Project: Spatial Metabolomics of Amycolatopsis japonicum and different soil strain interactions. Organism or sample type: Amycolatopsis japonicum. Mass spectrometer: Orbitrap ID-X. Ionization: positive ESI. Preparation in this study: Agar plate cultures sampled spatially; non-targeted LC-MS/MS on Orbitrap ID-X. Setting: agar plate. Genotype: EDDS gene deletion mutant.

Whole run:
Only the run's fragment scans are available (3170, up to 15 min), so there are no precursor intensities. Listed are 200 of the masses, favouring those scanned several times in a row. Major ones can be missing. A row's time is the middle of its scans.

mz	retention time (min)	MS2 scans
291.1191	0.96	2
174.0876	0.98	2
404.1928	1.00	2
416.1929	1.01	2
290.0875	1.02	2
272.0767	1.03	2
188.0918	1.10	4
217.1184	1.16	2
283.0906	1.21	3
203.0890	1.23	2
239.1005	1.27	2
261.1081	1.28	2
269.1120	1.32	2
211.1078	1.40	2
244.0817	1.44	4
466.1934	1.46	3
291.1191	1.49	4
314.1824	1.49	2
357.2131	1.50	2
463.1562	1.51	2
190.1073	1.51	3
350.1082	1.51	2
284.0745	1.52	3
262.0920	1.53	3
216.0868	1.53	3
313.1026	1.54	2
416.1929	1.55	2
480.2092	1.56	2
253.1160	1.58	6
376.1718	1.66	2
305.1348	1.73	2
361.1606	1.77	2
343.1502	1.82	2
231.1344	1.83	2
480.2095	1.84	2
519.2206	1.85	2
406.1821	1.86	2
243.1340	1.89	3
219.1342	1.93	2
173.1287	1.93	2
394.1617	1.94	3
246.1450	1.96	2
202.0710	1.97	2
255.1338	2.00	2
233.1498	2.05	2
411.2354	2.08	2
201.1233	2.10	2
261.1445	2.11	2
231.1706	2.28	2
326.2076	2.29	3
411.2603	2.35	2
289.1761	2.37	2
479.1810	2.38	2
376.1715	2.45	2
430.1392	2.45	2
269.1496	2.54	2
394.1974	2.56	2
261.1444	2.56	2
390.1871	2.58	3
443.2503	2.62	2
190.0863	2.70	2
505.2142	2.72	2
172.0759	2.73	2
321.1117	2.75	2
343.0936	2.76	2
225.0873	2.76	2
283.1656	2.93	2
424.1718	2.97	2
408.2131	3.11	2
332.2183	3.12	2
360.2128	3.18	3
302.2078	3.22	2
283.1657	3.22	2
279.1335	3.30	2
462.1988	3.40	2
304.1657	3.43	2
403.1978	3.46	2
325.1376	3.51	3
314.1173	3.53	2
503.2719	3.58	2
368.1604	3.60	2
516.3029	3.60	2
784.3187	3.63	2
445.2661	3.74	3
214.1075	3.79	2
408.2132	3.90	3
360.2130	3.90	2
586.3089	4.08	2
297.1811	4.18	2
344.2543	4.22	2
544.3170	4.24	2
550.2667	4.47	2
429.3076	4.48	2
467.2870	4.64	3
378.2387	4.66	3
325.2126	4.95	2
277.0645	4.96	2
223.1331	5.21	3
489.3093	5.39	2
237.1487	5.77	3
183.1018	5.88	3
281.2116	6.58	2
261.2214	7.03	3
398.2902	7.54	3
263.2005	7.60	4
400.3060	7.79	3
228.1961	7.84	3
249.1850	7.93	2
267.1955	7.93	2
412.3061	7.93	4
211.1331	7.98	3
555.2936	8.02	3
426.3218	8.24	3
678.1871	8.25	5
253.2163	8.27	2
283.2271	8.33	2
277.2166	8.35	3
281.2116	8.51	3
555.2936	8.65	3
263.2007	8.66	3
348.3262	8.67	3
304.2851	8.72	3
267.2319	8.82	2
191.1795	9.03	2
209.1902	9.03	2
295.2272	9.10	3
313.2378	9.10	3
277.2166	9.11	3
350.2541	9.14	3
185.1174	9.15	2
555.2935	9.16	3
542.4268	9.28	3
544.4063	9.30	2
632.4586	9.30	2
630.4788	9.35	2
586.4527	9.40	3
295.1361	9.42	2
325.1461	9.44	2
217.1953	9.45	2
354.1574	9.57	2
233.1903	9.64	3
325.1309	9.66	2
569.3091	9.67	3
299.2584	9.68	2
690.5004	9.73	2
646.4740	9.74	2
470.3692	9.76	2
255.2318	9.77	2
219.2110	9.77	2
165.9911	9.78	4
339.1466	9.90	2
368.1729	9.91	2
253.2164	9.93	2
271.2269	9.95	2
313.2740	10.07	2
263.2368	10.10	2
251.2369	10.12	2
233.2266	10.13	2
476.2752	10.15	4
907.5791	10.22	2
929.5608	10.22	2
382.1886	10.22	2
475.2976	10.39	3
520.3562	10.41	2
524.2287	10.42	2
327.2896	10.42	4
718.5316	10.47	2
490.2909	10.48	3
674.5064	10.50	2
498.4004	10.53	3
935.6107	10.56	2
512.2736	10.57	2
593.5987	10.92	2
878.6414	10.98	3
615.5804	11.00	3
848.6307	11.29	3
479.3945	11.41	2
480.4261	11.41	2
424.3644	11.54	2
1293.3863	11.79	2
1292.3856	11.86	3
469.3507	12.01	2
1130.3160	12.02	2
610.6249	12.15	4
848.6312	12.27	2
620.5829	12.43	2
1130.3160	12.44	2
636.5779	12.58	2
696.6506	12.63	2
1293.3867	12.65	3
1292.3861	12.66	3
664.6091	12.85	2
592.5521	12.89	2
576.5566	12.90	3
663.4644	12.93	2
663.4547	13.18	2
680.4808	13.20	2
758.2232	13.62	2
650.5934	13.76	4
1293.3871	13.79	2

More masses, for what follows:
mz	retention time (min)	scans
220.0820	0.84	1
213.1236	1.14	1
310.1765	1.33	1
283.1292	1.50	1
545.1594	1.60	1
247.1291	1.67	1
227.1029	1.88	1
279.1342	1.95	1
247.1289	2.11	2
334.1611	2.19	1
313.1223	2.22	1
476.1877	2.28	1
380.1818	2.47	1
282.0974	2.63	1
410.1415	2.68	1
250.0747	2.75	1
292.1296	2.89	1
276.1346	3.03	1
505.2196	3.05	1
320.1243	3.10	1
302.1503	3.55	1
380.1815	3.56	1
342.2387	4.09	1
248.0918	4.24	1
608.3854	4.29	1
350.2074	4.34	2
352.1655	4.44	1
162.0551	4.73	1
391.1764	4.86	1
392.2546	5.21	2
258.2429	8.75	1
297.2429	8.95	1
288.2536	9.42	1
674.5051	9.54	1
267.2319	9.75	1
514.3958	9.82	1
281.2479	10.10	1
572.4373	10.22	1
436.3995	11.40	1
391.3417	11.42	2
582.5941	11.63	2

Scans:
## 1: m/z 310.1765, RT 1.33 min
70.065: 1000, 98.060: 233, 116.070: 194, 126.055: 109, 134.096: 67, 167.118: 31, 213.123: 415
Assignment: Likely Pro-Pro-Pro, O=C(O)C1CCCN1C(=O)C1CCCN1C(=O)C1CCCN1 or a close isomer (C15H23N3O4, [M+H]+). Class: Polypeptides.
Annotated peaks: 70.065 C4H8N+; 98.060 C5H8NO+; 116.070 C5H10NO2+; 126.055 C6H8NO2+; 134.096 C9H12N+; 213.123 C10H17N2O3+ (C5H7NO lost)

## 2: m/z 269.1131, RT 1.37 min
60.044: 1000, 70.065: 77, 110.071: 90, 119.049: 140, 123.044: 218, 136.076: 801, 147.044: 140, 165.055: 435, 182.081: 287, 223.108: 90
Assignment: Level 3: C12H16N2O5 | [M+H]+ | Ser-Tyr or isomer | NC(CO)C(=O)NC(Cc1ccc(O)cc1)C(=O)O. Belongs to Organic acids and derivatives / Carboxylic acids and derivatives.
Annotated peaks: 60.044 C2H6NO+; 119.049 C8H7O+; 123.044 C7H7O2+; 136.076 C8H10NO+; 147.044 C9H7O2+; 165.055 C9H9O3+; 182.081 C9H12NO3+ (C3H5NO2 lost); 223.108 C11H15N2O3+ (CH2O2 lost)

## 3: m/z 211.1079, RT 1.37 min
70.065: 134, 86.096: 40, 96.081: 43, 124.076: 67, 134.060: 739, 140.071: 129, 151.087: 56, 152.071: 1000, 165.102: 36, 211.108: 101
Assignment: [M+H]+ of C10H14N2O3; best candidate, uncertain: CC(=O)NCc1c(CO)cnc(C)c1O.
Annotated peaks: 70.065 C4H8N+; 86.096 C5H12N+; 96.081 C6H10N+; 124.076 C7H10NO+ (C3H5NO2 lost); 134.060 C8H8NO+ (C2H7NO2 lost); 140.071 C7H10NO2+ (C3H5NO lost); 151.087 C8H11N2O+ (C2H4O2 lost); 152.071 C8H10NO2+ (C2H5NO lost); 211.108 precursor
Ranked candidates for C10H14N2O3 [M+H]+: CC(=O)NCc1c(CO)cnc(C)c1O, p=60%; CC(=O)NCc1c(C)cc(C)n(O)c1=O, p=4%; other, p=36%

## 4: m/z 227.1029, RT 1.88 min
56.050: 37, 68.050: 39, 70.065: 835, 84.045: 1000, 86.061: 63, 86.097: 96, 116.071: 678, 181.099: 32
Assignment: C10H14N2O4, seen as [M+H]+. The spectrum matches PyroGlu-Pro, O=C1CCC(C(=O)N2CCCC2C(=O)O)N1 (MSI level 2). Class: Carboxylic acids and derivatives.
Annotated peaks: 56.050 C3H6N+; 70.065 C4H8N+ pyrrolinium (proline/pyrrolidine immonium); 84.045 C4H6NO+ (piece *C1CCC(=O)N1); 116.071 C5H10NO2+

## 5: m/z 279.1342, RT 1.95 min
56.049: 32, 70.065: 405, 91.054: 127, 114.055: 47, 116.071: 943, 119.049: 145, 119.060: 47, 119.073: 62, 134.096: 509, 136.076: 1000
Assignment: Tentative: tyrosyl-proline (C14H18N2O4, [M+H]+), NC(Cc1ccc(O)cc1)C(=O)N1CCCC1C(=O)O, or a close isomer. Class: Carboxylic acids and derivatives.
Annotated peaks: 70.065 C4H8N+; 91.054 C7H7+; 114.055 C5H8NO2+; 116.071 C5H10NO2+; 119.049 C8H7O+; 136.076 C8H10NO+

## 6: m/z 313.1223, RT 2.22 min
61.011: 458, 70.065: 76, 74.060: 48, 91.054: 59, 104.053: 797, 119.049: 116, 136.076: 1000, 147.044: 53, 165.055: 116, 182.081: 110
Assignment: Likely Methionyl-tyrosine, CSCCC(N)C(=O)NC(Cc1ccc(O)cc1)C(=O)O or a close isomer (C14H20N2O4S, [M+H]+). Class: Carboxylic acids and derivatives.
Annotated peaks: 61.011 C2H5S+; 70.065 C4H8N+; 74.060 C3H8NO+; 91.054 C7H7+; 104.053 C4H10NS+; 119.049 C8H7O+; 136.076 C8H10NO+; 147.044 C9H7O2+; 165.055 C9H9O3+; 182.081 C9H12NO3+

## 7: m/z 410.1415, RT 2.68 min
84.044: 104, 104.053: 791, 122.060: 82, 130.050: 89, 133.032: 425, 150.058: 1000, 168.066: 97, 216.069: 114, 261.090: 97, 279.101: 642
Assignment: [M+H]+ of C15H27N3O6S2; a weak lead is Glu-Met-Met, CSCCC(NC(=O)C(CCSC)NC(=O)C(N)CCC(=O)O)C(=O)O or something close to it. Class: Carboxylic acids and derivatives.
Annotated peaks: 84.044 C4H6NO+; 104.053 C4H10NS+; 122.060 C7H8NO+; 130.050 C5H8NO3+; 133.032 C5H9O2S+; 150.058 C5H12NO2S+; 168.066 C8H10NO3+; 216.069 C9H14NO3S+; 261.090 C10H17N2O4S+; 279.101 C10H19N2O5S+

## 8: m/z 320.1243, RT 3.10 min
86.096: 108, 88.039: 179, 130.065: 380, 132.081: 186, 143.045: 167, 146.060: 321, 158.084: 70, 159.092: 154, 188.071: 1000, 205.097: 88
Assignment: [M+H]+ of C15H17N3O5; a weak lead is aspartyltryptophan, NC(CC(=O)O)C(=O)NC(Cc1c[nH]c2ccccc12)C(=O)O or something close to it. Class: Carboxylic acids and derivatives.
Annotated peaks: 86.096 C5H12N+; 88.039 C3H6NO2+; 130.065 C9H8N+; 132.081 C9H10N+; 143.045 C5H7N2O3+; 146.060 C9H8NO+; 159.092 C10H11N2+; 188.071 C11H10NO2+; 205.097 C11H13N2O2+

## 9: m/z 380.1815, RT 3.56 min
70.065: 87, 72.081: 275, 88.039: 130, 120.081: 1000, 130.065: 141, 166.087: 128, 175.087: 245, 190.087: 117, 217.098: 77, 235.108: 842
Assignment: [M+H]+ of C18H25N3O6; a weak lead is Asp-Phe-Val, CC(C)C(NC(=O)C(Cc1ccccc1)NC(=O)C(N)CC(=O)O)C(=O)O or something close to it. Class: Polypeptides.
Annotated peaks: 70.065 C4H8N+; 72.081 C4H10N+; 88.039 C3H6NO2+; 120.081 C8H10N+; 130.065 C9H8N+; 166.087 C9H12NO2+; 175.087 C10H11N2O+; 190.087 C11H12NO2+; 235.108 C12H15N2O3+

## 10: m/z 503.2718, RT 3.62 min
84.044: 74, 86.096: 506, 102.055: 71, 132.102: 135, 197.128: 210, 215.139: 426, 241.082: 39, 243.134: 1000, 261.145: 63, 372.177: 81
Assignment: [M+H]+ of C22H38N4O9; a weak lead is CC(C)CC(N)C(=O)NC(CCC(=O)O)C(=O)NC(CCC(=O)O)C(=O)NC(CC(C)C)C(=O)O or something close to it. Class: Polypeptides.
Annotated peaks: 84.044 C4H6NO+; 86.096 C5H12N+; 102.055 C4H8NO2+; 132.102 C6H14NO2+; 197.128 C10H17N2O2+; 215.139 C10H19N2O3+; 243.134 C11H19N2O4+; 261.145 C11H21N2O5+; 372.177 C16H26N3O7+
Ranked candidates for C22H38N4O9 [M+H]+: CC(C)CC(N)C(=O)NC(CCC(=O)O)C(=O)NC(CCC(=O)O)C(=O)NC(CC(C)C)C(=O)O, p=28%; other, p=72%

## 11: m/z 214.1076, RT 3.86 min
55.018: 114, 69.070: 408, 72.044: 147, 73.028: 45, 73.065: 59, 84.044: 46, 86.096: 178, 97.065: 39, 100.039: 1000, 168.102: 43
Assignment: [M+H-H2O]+ of C10H17NO5; a weak lead is 2-(3-carboxypropanoylamino)-3-methylpentanoic acid, CCC(C)C(NC(=O)CCC(=O)O)C(=O)O or something close to it. Class: Carboxylic acids and derivatives.
Annotated peaks: 55.018 C3H3O+; 69.070 C5H9+; 72.044 C3H6NO+; 73.028 C3H5O2+; 73.065 C4H9O+; 84.044 C4H6NO+; 86.096 C5H12N+; 100.039 C4H6NO2+; 168.102 C9H14NO2+ (CH2O2 lost)

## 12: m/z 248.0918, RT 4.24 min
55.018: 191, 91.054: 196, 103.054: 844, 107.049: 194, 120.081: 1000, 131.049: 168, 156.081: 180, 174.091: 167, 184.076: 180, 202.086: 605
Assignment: [M+H-H2O]+ of C13H15NO5; best candidate, uncertain: N-succinyl-phenylalanine, O=C(O)CCC(=O)NC(Cc1ccccc1)C(=O)O.
Annotated peaks: 55.018 C3H3O+; 91.054 C7H7+; 103.054 C8H7+; 107.049 C7H7O+; 120.081 C8H10N+; 131.049 C9H7O+; 156.081 C11H10N+ (C2H4O4 lost); 174.091 C11H12NO+ (C2H2O3 lost); 184.076 C12H10NO+ (CH2O2 + H2O lost); 202.086 C12H12NO2+ (CH2O2 lost)
Ranked candidates: N-succinyl-phenylalanine, O=C(O)CCC(=O)NC(Cc1ccccc1)C(=O)O as [M+H-H2O]+, p=53%; 2-(2,5-dioxopyrrolidin-1-yl)-3-phenylpropanoic acid, O=C(O)C(Cc1ccccc1)N1C(=O)CCC1=O as [M+H]+, p=10%; other, p=37%

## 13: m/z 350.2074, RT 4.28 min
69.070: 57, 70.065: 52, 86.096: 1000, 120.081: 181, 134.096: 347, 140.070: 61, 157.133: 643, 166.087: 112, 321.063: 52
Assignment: [M+H]+ of C18H27N3O4; a weak lead is Ile-Ala-Phe, CCC(C)C(N)C(=O)NC(C)C(=O)NC(Cc1ccccc1)C(=O)O or something close to it. Class: Polypeptides.
Annotated peaks: 69.070 C5H9+; 70.065 C4H8N+; 86.096 C5H12N+; 120.081 C8H10N+; 134.096 C9H12N+; 140.070 C7H10NO2+; 157.133 C8H17N2O+; 166.087 C9H12NO2+

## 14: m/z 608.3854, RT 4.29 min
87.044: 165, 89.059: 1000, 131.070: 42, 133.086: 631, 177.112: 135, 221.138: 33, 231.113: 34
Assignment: Level 3: C26H54O14 | [M+NH4]+ | HO-PEG13-OH or isomer | C(COCCOCCOCCOCCOCCO)OCCOCCOCCOCCOCCOCCOCCO.
Annotated peaks: 87.044 C4H7O2+; 89.059 C4H9O2+; 133.086 C6H13O3+; 177.112 C8H17O4+; 221.138 C10H21O5+

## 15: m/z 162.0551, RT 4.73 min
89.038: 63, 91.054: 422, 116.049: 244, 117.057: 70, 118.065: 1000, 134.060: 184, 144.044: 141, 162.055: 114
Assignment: Neutral formula C9H7NO2 ([M+H]+); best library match Indole-3-carboxylic acid, SMILES c1ccc2[nH]cc(C(=O)O)c2c1. (Indoles and derivatives).
Annotated peaks: 89.038 C7H5+ (C2H3NO2 lost); 91.054 C7H7+ (C2HNO2 lost); 116.049 C8H6N+ (CH2O2 lost); 118.065 C8H8N+ (CO2 lost); 134.060 C8H8NO+ (CO lost); 144.044 C9H6NO+ (H2O lost); 162.055 precursor

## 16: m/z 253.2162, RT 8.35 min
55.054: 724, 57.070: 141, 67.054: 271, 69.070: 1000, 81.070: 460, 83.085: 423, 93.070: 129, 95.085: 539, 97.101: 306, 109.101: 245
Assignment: A weak lead: FA 16:1;O, C16H30O3, [M+H-H2O]+.
Annotated peaks: 55.054 C4H7+; 57.070 C4H9+; 67.054 C5H7+; 69.070 C5H9+; 81.070 C6H9+; 83.085 C6H11+; 93.070 C7H9+; 95.085 C7H11+; 97.101 C7H13+; 109.101 C8H13+

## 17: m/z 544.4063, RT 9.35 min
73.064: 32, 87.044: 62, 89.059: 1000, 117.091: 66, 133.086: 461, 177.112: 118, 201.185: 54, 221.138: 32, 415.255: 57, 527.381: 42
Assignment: [M+NH4]+ of C26H54O10; best candidate, uncertain: CCCCCCCCOCCOCCOCCOCCOCCOCCOCCOCCOCCO. Class: Organooxygen compounds.
Annotated peaks: 87.044 C4H7O2+; 89.059 C4H9O2+; 117.091 C6H13O2+; 133.086 C6H13O3+; 177.112 C8H17O4+; 201.185 C12H25O2+; 415.255 C18H39O10+
Ranked candidates for C26H54O10 [M+NH4]+: CCCCCCCCOCCOCCOCCOCCOCCOCCOCCOCCOCCO, p=66%; CCCCC(CC)COCCOCCOCCOCCOCCOCCOCCOCCOCCO, p=4%; other, p=30%

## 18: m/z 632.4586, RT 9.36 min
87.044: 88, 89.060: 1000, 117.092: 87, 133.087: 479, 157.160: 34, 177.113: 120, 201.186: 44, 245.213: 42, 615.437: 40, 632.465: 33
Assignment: [M+NH4]+ of C30H62O12; best candidate, uncertain: CCCCCCCCOCCOCCOCCOCCOCCOCCOCCOCCOCCOCCOCCO. Class: Organooxygen compounds.
Annotated peaks: 87.044 C4H7O2+; 89.060 C4H9O2+; 117.092 C6H13O2+; 133.087 C6H13O3+
Ranked candidates for C30H62O12 [M+NH4]+: CCCCCCCCOCCOCCOCCOCCOCCOCCOCCOCCOCCOCCOCCO, p=61%; other, p=39%

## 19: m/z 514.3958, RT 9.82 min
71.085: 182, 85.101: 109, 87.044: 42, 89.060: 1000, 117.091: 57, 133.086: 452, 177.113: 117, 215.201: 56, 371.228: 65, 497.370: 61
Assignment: [M+NH4]+ of C25H52O9; best candidate, uncertain: CCCCCCCCCOCCOCCOCCOCCOCCOCCOCCOCCO. Class: Organooxygen compounds.
Annotated peaks: 71.085 C5H11+; 85.101 C6H13+; 87.044 C4H7O2+; 89.060 C4H9O2+; 117.091 C6H13O2+; 133.086 C6H13O3+; 177.113 C8H17O4+; 215.201 C13H27O2+; 371.228 C16H35O9+; 497.370 C25H53O9+ (NH3 lost)
Ranked candidates for C25H52O9 [M+NH4]+: CCCCCCCCCOCCOCCOCCOCCOCCOCCOCCOCCO, p=64%; other, p=36%

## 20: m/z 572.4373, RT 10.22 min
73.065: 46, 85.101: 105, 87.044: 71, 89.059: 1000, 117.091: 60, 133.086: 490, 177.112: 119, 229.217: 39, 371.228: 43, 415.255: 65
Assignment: [M+NH4]+ of C28H58O10; a weak lead is CCCCCCCCCCOCCOCCOCCOCCOCCOCCOCCOCCOCCO or something close to it. Class: Organooxygen compounds.
Annotated peaks: 73.065 C4H9O+; 85.101 C6H13+; 87.044 C4H7O2+; 89.059 C4H9O2+; 117.091 C6H13O2+; 133.086 C6H13O3+; 177.112 C8H17O4+; 371.228 C16H35O9+

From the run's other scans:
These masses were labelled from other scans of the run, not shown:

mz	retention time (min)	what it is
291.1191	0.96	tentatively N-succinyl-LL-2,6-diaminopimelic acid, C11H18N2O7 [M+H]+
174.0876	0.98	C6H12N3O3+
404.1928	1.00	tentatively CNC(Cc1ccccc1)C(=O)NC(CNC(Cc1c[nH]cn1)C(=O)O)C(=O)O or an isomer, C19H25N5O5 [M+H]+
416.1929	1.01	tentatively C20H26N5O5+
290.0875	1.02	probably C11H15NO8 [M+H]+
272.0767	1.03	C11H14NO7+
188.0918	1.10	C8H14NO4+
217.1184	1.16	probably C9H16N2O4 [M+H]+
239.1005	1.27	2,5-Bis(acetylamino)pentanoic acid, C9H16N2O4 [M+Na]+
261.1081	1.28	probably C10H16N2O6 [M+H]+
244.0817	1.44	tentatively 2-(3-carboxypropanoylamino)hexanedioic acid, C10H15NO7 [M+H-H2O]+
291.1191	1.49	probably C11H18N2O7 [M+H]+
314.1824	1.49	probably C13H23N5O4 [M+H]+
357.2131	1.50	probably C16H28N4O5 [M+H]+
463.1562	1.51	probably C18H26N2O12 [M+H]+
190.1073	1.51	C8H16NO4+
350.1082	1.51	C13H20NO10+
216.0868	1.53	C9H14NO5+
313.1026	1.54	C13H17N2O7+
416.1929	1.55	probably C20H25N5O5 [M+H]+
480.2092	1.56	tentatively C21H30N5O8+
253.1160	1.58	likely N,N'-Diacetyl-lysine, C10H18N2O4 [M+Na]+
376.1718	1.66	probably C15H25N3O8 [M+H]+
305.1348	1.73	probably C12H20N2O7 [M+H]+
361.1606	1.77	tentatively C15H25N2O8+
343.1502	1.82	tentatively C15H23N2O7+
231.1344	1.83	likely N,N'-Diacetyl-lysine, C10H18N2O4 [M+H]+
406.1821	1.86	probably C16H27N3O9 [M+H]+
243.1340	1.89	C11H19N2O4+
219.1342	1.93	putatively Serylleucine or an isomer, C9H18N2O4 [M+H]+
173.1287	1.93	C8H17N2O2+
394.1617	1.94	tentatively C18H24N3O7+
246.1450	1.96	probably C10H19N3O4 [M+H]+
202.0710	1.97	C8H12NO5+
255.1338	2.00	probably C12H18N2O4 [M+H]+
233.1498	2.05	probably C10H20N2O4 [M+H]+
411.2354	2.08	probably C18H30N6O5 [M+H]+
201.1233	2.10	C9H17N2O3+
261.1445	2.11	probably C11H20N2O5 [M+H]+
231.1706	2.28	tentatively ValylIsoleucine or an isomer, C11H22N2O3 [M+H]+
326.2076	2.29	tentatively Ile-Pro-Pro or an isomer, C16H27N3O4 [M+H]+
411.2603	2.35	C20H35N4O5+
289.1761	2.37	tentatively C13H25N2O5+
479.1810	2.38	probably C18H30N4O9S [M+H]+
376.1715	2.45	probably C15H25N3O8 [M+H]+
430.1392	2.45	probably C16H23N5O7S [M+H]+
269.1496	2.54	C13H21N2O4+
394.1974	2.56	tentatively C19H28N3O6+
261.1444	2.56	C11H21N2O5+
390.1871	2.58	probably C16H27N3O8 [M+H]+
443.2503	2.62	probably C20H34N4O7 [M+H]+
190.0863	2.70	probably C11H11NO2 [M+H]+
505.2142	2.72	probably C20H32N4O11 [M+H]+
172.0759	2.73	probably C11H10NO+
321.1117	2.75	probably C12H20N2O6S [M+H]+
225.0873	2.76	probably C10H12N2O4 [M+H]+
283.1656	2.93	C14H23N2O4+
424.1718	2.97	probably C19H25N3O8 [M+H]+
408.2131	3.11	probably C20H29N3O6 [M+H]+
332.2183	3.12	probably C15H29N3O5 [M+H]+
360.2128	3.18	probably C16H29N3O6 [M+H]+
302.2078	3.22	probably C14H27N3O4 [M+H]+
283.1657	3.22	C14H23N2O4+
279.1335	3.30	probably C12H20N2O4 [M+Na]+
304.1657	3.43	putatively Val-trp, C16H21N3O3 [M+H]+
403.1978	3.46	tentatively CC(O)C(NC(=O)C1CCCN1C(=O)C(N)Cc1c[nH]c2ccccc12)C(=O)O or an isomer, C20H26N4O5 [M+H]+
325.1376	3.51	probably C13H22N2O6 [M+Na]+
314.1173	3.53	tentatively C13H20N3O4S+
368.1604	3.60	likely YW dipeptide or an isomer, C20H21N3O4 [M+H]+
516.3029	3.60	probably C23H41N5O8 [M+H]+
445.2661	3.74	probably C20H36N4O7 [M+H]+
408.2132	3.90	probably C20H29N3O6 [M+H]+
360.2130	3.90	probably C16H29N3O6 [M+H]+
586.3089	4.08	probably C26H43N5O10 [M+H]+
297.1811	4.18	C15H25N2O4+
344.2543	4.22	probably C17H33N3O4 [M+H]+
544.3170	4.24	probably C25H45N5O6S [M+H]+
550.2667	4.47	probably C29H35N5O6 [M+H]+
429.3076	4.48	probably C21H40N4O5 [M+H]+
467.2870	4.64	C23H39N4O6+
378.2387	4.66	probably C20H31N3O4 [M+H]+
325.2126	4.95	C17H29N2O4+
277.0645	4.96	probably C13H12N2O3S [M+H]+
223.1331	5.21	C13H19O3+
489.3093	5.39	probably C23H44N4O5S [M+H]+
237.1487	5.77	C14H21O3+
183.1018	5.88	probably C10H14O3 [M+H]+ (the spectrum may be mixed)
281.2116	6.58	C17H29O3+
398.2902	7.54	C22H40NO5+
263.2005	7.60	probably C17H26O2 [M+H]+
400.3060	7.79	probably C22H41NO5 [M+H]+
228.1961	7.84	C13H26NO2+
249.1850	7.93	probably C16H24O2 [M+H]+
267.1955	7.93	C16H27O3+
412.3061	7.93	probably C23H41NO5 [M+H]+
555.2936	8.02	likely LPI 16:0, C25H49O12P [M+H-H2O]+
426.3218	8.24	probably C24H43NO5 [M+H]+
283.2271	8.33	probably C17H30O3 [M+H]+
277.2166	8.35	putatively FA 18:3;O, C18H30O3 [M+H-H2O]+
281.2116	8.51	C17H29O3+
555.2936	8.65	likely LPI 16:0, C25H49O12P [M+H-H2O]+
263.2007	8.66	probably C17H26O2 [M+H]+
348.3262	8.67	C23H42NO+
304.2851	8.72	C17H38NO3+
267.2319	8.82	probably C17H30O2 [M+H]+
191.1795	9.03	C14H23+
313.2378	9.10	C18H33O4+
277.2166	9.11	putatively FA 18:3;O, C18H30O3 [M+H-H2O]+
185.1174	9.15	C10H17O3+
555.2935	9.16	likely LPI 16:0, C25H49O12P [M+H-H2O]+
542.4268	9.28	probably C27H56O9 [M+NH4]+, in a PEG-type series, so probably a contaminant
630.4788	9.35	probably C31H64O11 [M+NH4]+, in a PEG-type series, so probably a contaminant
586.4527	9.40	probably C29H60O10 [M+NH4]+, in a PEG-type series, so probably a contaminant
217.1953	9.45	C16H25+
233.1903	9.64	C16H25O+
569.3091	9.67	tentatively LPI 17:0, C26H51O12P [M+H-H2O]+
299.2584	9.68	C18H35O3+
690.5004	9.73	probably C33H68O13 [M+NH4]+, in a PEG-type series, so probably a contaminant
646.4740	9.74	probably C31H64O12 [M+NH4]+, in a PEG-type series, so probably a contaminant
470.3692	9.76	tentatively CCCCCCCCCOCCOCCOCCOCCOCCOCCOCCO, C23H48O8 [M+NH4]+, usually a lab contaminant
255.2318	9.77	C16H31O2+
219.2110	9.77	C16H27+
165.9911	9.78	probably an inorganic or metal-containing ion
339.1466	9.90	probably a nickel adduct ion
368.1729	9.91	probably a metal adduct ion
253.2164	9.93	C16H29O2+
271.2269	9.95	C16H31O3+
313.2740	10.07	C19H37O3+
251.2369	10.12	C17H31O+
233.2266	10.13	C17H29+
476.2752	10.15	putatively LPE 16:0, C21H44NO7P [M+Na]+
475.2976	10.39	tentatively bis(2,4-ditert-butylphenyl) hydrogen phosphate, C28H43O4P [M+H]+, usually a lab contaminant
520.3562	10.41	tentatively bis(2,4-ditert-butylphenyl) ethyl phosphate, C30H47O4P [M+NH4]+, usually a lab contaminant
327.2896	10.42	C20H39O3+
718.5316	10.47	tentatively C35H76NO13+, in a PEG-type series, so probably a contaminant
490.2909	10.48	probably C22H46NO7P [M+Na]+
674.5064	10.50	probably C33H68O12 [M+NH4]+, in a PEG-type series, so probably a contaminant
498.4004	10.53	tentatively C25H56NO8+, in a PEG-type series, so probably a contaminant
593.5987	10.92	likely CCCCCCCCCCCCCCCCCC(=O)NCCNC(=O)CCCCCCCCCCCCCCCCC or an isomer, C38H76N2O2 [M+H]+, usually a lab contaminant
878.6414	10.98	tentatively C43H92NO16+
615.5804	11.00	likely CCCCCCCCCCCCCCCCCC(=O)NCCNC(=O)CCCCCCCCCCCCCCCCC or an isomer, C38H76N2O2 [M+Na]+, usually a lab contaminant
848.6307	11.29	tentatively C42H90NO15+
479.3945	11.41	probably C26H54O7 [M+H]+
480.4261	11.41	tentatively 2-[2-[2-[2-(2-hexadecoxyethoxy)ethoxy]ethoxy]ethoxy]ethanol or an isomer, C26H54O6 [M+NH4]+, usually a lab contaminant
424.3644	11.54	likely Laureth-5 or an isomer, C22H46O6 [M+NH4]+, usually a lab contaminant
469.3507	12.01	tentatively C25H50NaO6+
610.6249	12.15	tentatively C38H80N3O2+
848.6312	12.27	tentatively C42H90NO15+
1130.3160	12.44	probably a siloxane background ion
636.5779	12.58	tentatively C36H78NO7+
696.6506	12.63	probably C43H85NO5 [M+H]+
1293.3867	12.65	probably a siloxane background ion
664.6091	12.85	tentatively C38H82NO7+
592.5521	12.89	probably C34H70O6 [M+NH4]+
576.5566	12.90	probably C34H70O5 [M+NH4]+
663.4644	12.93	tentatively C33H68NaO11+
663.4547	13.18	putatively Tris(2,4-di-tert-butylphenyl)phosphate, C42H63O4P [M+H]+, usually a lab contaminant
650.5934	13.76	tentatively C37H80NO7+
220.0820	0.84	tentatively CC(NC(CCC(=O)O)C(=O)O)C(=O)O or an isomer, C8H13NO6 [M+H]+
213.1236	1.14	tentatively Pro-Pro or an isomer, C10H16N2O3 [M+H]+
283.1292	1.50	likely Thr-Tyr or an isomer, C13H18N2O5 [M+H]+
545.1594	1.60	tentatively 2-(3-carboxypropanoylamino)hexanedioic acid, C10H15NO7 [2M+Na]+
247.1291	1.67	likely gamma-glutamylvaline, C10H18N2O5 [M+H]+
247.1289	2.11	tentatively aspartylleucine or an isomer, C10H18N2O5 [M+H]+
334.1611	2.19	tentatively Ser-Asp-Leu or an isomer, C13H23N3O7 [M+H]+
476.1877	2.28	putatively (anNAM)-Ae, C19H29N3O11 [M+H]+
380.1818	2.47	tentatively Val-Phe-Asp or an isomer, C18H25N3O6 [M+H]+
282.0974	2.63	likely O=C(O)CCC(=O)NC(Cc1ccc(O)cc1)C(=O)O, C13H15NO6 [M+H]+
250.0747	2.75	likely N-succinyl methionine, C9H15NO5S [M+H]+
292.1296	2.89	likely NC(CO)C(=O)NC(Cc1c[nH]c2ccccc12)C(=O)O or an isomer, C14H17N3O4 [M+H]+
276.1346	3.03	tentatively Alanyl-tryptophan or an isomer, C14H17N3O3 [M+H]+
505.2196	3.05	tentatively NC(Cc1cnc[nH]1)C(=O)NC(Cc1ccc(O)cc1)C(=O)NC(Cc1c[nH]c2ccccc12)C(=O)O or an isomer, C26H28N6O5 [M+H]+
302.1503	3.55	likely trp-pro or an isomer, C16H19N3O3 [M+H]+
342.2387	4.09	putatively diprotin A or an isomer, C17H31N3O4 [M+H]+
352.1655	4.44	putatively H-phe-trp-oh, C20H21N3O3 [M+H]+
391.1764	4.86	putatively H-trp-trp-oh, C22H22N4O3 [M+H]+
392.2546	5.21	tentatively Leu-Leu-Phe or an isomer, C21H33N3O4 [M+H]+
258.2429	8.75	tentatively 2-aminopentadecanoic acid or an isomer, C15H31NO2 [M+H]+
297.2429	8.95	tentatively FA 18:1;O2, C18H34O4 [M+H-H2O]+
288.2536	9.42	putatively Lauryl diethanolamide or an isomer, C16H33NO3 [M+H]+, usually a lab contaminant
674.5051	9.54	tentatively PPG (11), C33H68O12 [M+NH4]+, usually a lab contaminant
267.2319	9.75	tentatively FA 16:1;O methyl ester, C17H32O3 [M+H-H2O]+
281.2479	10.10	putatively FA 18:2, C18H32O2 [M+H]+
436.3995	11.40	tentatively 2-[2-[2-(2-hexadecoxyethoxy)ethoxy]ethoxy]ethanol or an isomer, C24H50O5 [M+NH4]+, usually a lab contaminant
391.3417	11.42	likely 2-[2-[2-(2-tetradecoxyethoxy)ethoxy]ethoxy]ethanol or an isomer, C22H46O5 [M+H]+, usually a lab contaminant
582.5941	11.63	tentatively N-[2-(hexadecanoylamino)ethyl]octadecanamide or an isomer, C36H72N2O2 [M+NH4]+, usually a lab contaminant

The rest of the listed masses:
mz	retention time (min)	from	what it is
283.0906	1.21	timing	probably [M+Na]+ of the molecule that gives 261.1081 (C10H16N2O6)
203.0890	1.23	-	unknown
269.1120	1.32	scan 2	tentatively Ser-Tyr or an isomer, C12H16N2O5 [M+H]+
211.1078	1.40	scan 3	tentatively CC(=O)NCc1c(CO)cnc(C)c1O, C10H14N2O3 [M+H]+
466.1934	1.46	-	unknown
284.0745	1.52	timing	probably [M+Na]+ of the molecule that gives 545.1594 (tentatively 2-(3-carboxypropanoylamino)hexanedioic acid)
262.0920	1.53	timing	probably [M+H]+ of the molecule that gives 545.1594 (tentatively 2-(3-carboxypropanoylamino)hexanedioic acid)
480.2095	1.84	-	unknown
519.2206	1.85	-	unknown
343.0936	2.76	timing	probably [M+Na]+ of the molecule that gives 321.1117 (C12H20N2O6S)
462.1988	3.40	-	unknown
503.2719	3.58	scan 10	tentatively CC(C)CC(N)C(=O)NC(CCC(=O)O)C(=O)NC(CCC(=O)O)C(=O)NC(CC(C)C)C(=O)O or an isomer, C22H38N4O9 [M+H]+
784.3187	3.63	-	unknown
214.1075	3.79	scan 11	tentatively 2-(3-carboxypropanoylamino)-3-methylpentanoic acid or an isomer, C10H17NO5 [M+H-H2O]+
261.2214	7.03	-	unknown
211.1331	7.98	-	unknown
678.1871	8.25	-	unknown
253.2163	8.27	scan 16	tentatively FA 16:1;O, C16H30O3 [M+H-H2O]+
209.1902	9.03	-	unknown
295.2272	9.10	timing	probably [M+H]+ of the molecule that gives 277.2166 (putatively FA 18:3;O)
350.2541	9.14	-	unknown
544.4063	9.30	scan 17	tentatively CCCCCCCCOCCOCCOCCOCCOCCOCCOCCOCCOCCO, C26H54O10 [M+NH4]+, usually a lab contaminant
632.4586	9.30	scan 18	tentatively CCCCCCCCOCCOCCOCCOCCOCCOCCOCCOCCOCCOCCOCCO, C30H62O12 [M+NH4]+, usually a lab contaminant
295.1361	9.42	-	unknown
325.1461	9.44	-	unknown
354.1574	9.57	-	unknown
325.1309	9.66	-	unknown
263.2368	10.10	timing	probably [M+H-H2O]+ of the molecule that gives 281.2479 (putatively FA 18:2)
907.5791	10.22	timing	probably [2M+H]+ of the molecule that gives 476.2752 (putatively LPE 16:0)
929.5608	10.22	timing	probably [2M+Na]+ of the molecule that gives 476.2752 (putatively LPE 16:0)
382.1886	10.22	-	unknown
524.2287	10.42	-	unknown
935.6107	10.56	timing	probably [2M+H]+ of the molecule that gives 490.2909 (C22H46NO7P)
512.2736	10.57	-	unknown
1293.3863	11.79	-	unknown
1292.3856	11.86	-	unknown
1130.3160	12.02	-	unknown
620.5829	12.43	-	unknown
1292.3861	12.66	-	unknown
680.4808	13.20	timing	probably [M+NH4]+ of the molecule that gives 663.4547 (putatively Tris(2,4-di-tert-butylphenyl)phosphate), usually a lab contaminant
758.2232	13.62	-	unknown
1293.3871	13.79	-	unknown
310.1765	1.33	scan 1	likely Pro-Pro-Pro or an isomer, C15H23N3O4 [M+H]+
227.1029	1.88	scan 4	putatively PyroGlu-Pro, C10H14N2O4 [M+H]+
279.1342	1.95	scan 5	tentatively tyrosyl-proline or an isomer, C14H18N2O4 [M+H]+
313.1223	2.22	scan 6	likely Methionyl-tyrosine or an isomer, C14H20N2O4S [M+H]+
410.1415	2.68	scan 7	tentatively Glu-Met-Met or an isomer, C15H27N3O6S2 [M+H]+
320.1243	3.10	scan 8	tentatively aspartyltryptophan or an isomer, C15H17N3O5 [M+H]+
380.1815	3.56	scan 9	tentatively Asp-Phe-Val or an isomer, C18H25N3O6 [M+H]+
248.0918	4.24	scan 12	tentatively N-succinyl-phenylalanine, C13H15NO5 [M+H-H2O]+
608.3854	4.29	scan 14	tentatively HO-PEG13-OH or an isomer, C26H54O14 [M+NH4]+, usually a lab contaminant
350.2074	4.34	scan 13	tentatively Ile-Ala-Phe or an isomer, C18H27N3O4 [M+H]+
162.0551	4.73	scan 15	putatively Indole-3-carboxylic acid, C9H7NO2 [M+H]+
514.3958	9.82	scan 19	tentatively CCCCCCCCCOCCOCCOCCOCCOCCOCCOCCOCCO, C25H52O9 [M+NH4]+, usually a lab contaminant
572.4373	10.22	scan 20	tentatively CCCCCCCCCCOCCOCCOCCOCCOCCOCCOCCOCCOCCO or an isomer, C28H58O10 [M+NH4]+, usually a lab contaminant

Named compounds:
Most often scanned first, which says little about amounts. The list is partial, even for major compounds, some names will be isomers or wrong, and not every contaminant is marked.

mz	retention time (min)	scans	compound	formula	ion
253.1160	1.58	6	likely N,N'-Diacetyl-lysine	C10H18N2O4	[M+Na]+
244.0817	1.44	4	tentatively 2-(3-carboxypropanoylamino)hexanedioic acid	C10H15NO7	[M+H-H2O]+
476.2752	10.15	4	putatively LPE 16:0	C21H44NO7P	[M+Na]+
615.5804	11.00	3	likely CCCCCCCCCCCCCCCCCC(=O)NCCNC(=O)CCCCCCCCCCCCCCCCC or an isomer, usually a lab contaminant	C38H76N2O2	[M+Na]+
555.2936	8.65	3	likely LPI 16:0	C25H49O12P	[M+H-H2O]+
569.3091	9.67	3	tentatively LPI 17:0	C26H51O12P	[M+H-H2O]+
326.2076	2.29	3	tentatively Ile-Pro-Pro or an isomer	C16H27N3O4	[M+H]+
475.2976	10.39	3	tentatively bis(2,4-ditert-butylphenyl) hydrogen phosphate, usually a lab contaminant	C28H43O4P	[M+H]+
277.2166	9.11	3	putatively FA 18:3;O	C18H30O3	[M+H-H2O]+
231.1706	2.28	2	tentatively ValylIsoleucine or an isomer	C11H22N2O3	[M+H]+
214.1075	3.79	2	tentatively 2-(3-carboxypropanoylamino)-3-methylpentanoic acid or an isomer	C10H17NO5	[M+H-H2O]+
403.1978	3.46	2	tentatively CC(O)C(NC(=O)C1CCCN1C(=O)C(N)Cc1c[nH]c2ccccc12)C(=O)O or an isomer	C20H26N4O5	[M+H]+
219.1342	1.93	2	putatively Serylleucine or an isomer	C9H18N2O4	[M+H]+
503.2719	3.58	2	tentatively CC(C)CC(N)C(=O)NC(CCC(=O)O)C(=O)NC(CCC(=O)O)C(=O)NC(CC(C)C)C(=O)O or an isomer	C22H38N4O9	[M+H]+
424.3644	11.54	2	likely Laureth-5 or an isomer, usually a lab contaminant	C22H46O6	[M+NH4]+
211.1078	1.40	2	tentatively CC(=O)NCc1c(CO)cnc(C)c1O	C10H14N2O3	[M+H]+
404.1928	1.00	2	tentatively CNC(Cc1ccccc1)C(=O)NC(CNC(Cc1c[nH]cn1)C(=O)O)C(=O)O or an isomer	C19H25N5O5	[M+H]+
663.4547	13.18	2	putatively Tris(2,4-di-tert-butylphenyl)phosphate, usually a lab contaminant	C42H63O4P	[M+H]+
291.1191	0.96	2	tentatively N-succinyl-LL-2,6-diaminopimelic acid	C11H18N2O7	[M+H]+
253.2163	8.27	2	tentatively FA 16:1;O	C16H30O3	[M+H-H2O]+
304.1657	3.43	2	putatively Val-trp	C16H21N3O3	[M+H]+
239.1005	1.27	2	2,5-Bis(acetylamino)pentanoic acid	C9H16N2O4	[M+Na]+
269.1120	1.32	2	tentatively Ser-Tyr or an isomer	C12H16N2O5	[M+H]+
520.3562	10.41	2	tentatively bis(2,4-ditert-butylphenyl) ethyl phosphate, usually a lab contaminant	C30H47O4P	[M+NH4]+
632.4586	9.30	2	tentatively CCCCCCCCOCCOCCOCCOCCOCCOCCOCCOCCOCCOCCOCCO, usually a lab contaminant	C30H62O12	[M+NH4]+
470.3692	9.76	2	tentatively CCCCCCCCCOCCOCCOCCOCCOCCOCCOCCO, usually a lab contaminant	C23H48O8	[M+NH4]+
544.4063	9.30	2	tentatively CCCCCCCCOCCOCCOCCOCCOCCOCCOCCOCCOCCO, usually a lab contaminant	C26H54O10	[M+NH4]+
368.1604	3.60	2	likely YW dipeptide or an isomer	C20H21N3O4	[M+H]+
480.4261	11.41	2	tentatively 2-[2-[2-[2-(2-hexadecoxyethoxy)ethoxy]ethoxy]ethoxy]ethanol or an isomer, usually a lab contaminant	C26H54O6	[M+NH4]+
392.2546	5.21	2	tentatively Leu-Leu-Phe or an isomer	C21H33N3O4	[M+H]+
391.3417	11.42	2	likely 2-[2-[2-(2-tetradecoxyethoxy)ethoxy]ethoxy]ethanol or an isomer, usually a lab contaminant	C22H46O5	[M+H]+
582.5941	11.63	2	tentatively N-[2-(hexadecanoylamino)ethyl]octadecanamide or an isomer, usually a lab contaminant	C36H72N2O2	[M+NH4]+
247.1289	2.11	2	tentatively aspartylleucine or an isomer	C10H18N2O5	[M+H]+
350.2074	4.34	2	tentatively Ile-Ala-Phe or an isomer	C18H27N3O4	[M+H]+
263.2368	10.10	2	putatively FA 18:2	C18H32O2	probably [M+H-H2O]+
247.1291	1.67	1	likely gamma-glutamylvaline	C10H18N2O5	[M+H]+
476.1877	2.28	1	putatively (anNAM)-Ae	C19H29N3O11	[M+H]+
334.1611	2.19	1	tentatively Ser-Asp-Leu or an isomer	C13H23N3O7	[M+H]+
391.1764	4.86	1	putatively H-trp-trp-oh	C22H22N4O3	[M+H]+
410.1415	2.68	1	tentatively Glu-Met-Met or an isomer	C15H27N3O6S2	[M+H]+
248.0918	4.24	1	tentatively N-succinyl-phenylalanine	C13H15NO5	[M+H-H2O]+
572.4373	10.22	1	tentatively CCCCCCCCCCOCCOCCOCCOCCOCCOCCOCCOCCOCCO or an isomer, usually a lab contaminant	C28H58O10	[M+NH4]+
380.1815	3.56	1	tentatively Asp-Phe-Val or an isomer	C18H25N3O6	[M+H]+
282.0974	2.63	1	likely O=C(O)CCC(=O)NC(Cc1ccc(O)cc1)C(=O)O	C13H15NO6	[M+H]+
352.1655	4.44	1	putatively H-phe-trp-oh	C20H21N3O3	[M+H]+
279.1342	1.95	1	tentatively tyrosyl-proline or an isomer	C14H18N2O4	[M+H]+
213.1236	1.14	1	tentatively Pro-Pro or an isomer	C10H16N2O3	[M+H]+
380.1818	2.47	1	tentatively Val-Phe-Asp or an isomer	C18H25N3O6	[M+H]+
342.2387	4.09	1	putatively diprotin A or an isomer	C17H31N3O4	[M+H]+
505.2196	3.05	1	tentatively NC(Cc1cnc[nH]1)C(=O)NC(Cc1ccc(O)cc1)C(=O)NC(Cc1c[nH]c2ccccc12)C(=O)O or an isomer	C26H28N6O5	[M+H]+
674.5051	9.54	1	tentatively PPG (11), usually a lab contaminant	C33H68O12	[M+NH4]+
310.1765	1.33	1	likely Pro-Pro-Pro or an isomer	C15H23N3O4	[M+H]+
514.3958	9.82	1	tentatively CCCCCCCCCOCCOCCOCCOCCOCCOCCOCCOCCO, usually a lab contaminant	C25H52O9	[M+NH4]+
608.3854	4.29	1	tentatively HO-PEG13-OH or an isomer, usually a lab contaminant	C26H54O14	[M+NH4]+
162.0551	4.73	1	putatively Indole-3-carboxylic acid	C9H7NO2	[M+H]+
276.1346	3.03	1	tentatively Alanyl-tryptophan or an isomer	C14H17N3O3	[M+H]+
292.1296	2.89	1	likely NC(CO)C(=O)NC(Cc1c[nH]c2ccccc12)C(=O)O or an isomer	C14H17N3O4	[M+H]+
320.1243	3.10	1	tentatively aspartyltryptophan or an isomer	C15H17N3O5	[M+H]+
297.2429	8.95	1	tentatively FA 18:1;O2	C18H34O4	[M+H-H2O]+
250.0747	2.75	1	likely N-succinyl methionine	C9H15NO5S	[M+H]+
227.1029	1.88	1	putatively PyroGlu-Pro	C10H14N2O4	[M+H]+
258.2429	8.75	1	tentatively 2-aminopentadecanoic acid or an isomer	C15H31NO2	[M+H]+
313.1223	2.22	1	likely Methionyl-tyrosine or an isomer	C14H20N2O4S	[M+H]+
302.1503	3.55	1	likely trp-pro or an isomer	C16H19N3O3	[M+H]+
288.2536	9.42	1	putatively Lauryl diethanolamide or an isomer, usually a lab contaminant	C16H33NO3	[M+H]+
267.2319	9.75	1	tentatively FA 16:1;O methyl ester	C17H32O3	[M+H-H2O]+
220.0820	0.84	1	tentatively CC(NC(CCC(=O)O)C(=O)O)C(=O)O or an isomer	C8H13NO6	[M+H]+
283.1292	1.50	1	likely Thr-Tyr or an isomer	C13H18N2O5	[M+H]+
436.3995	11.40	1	tentatively 2-[2-[2-(2-hexadecoxyethoxy)ethoxy]ethoxy]ethanol or an isomer, usually a lab contaminant	C24H50O5	[M+NH4]+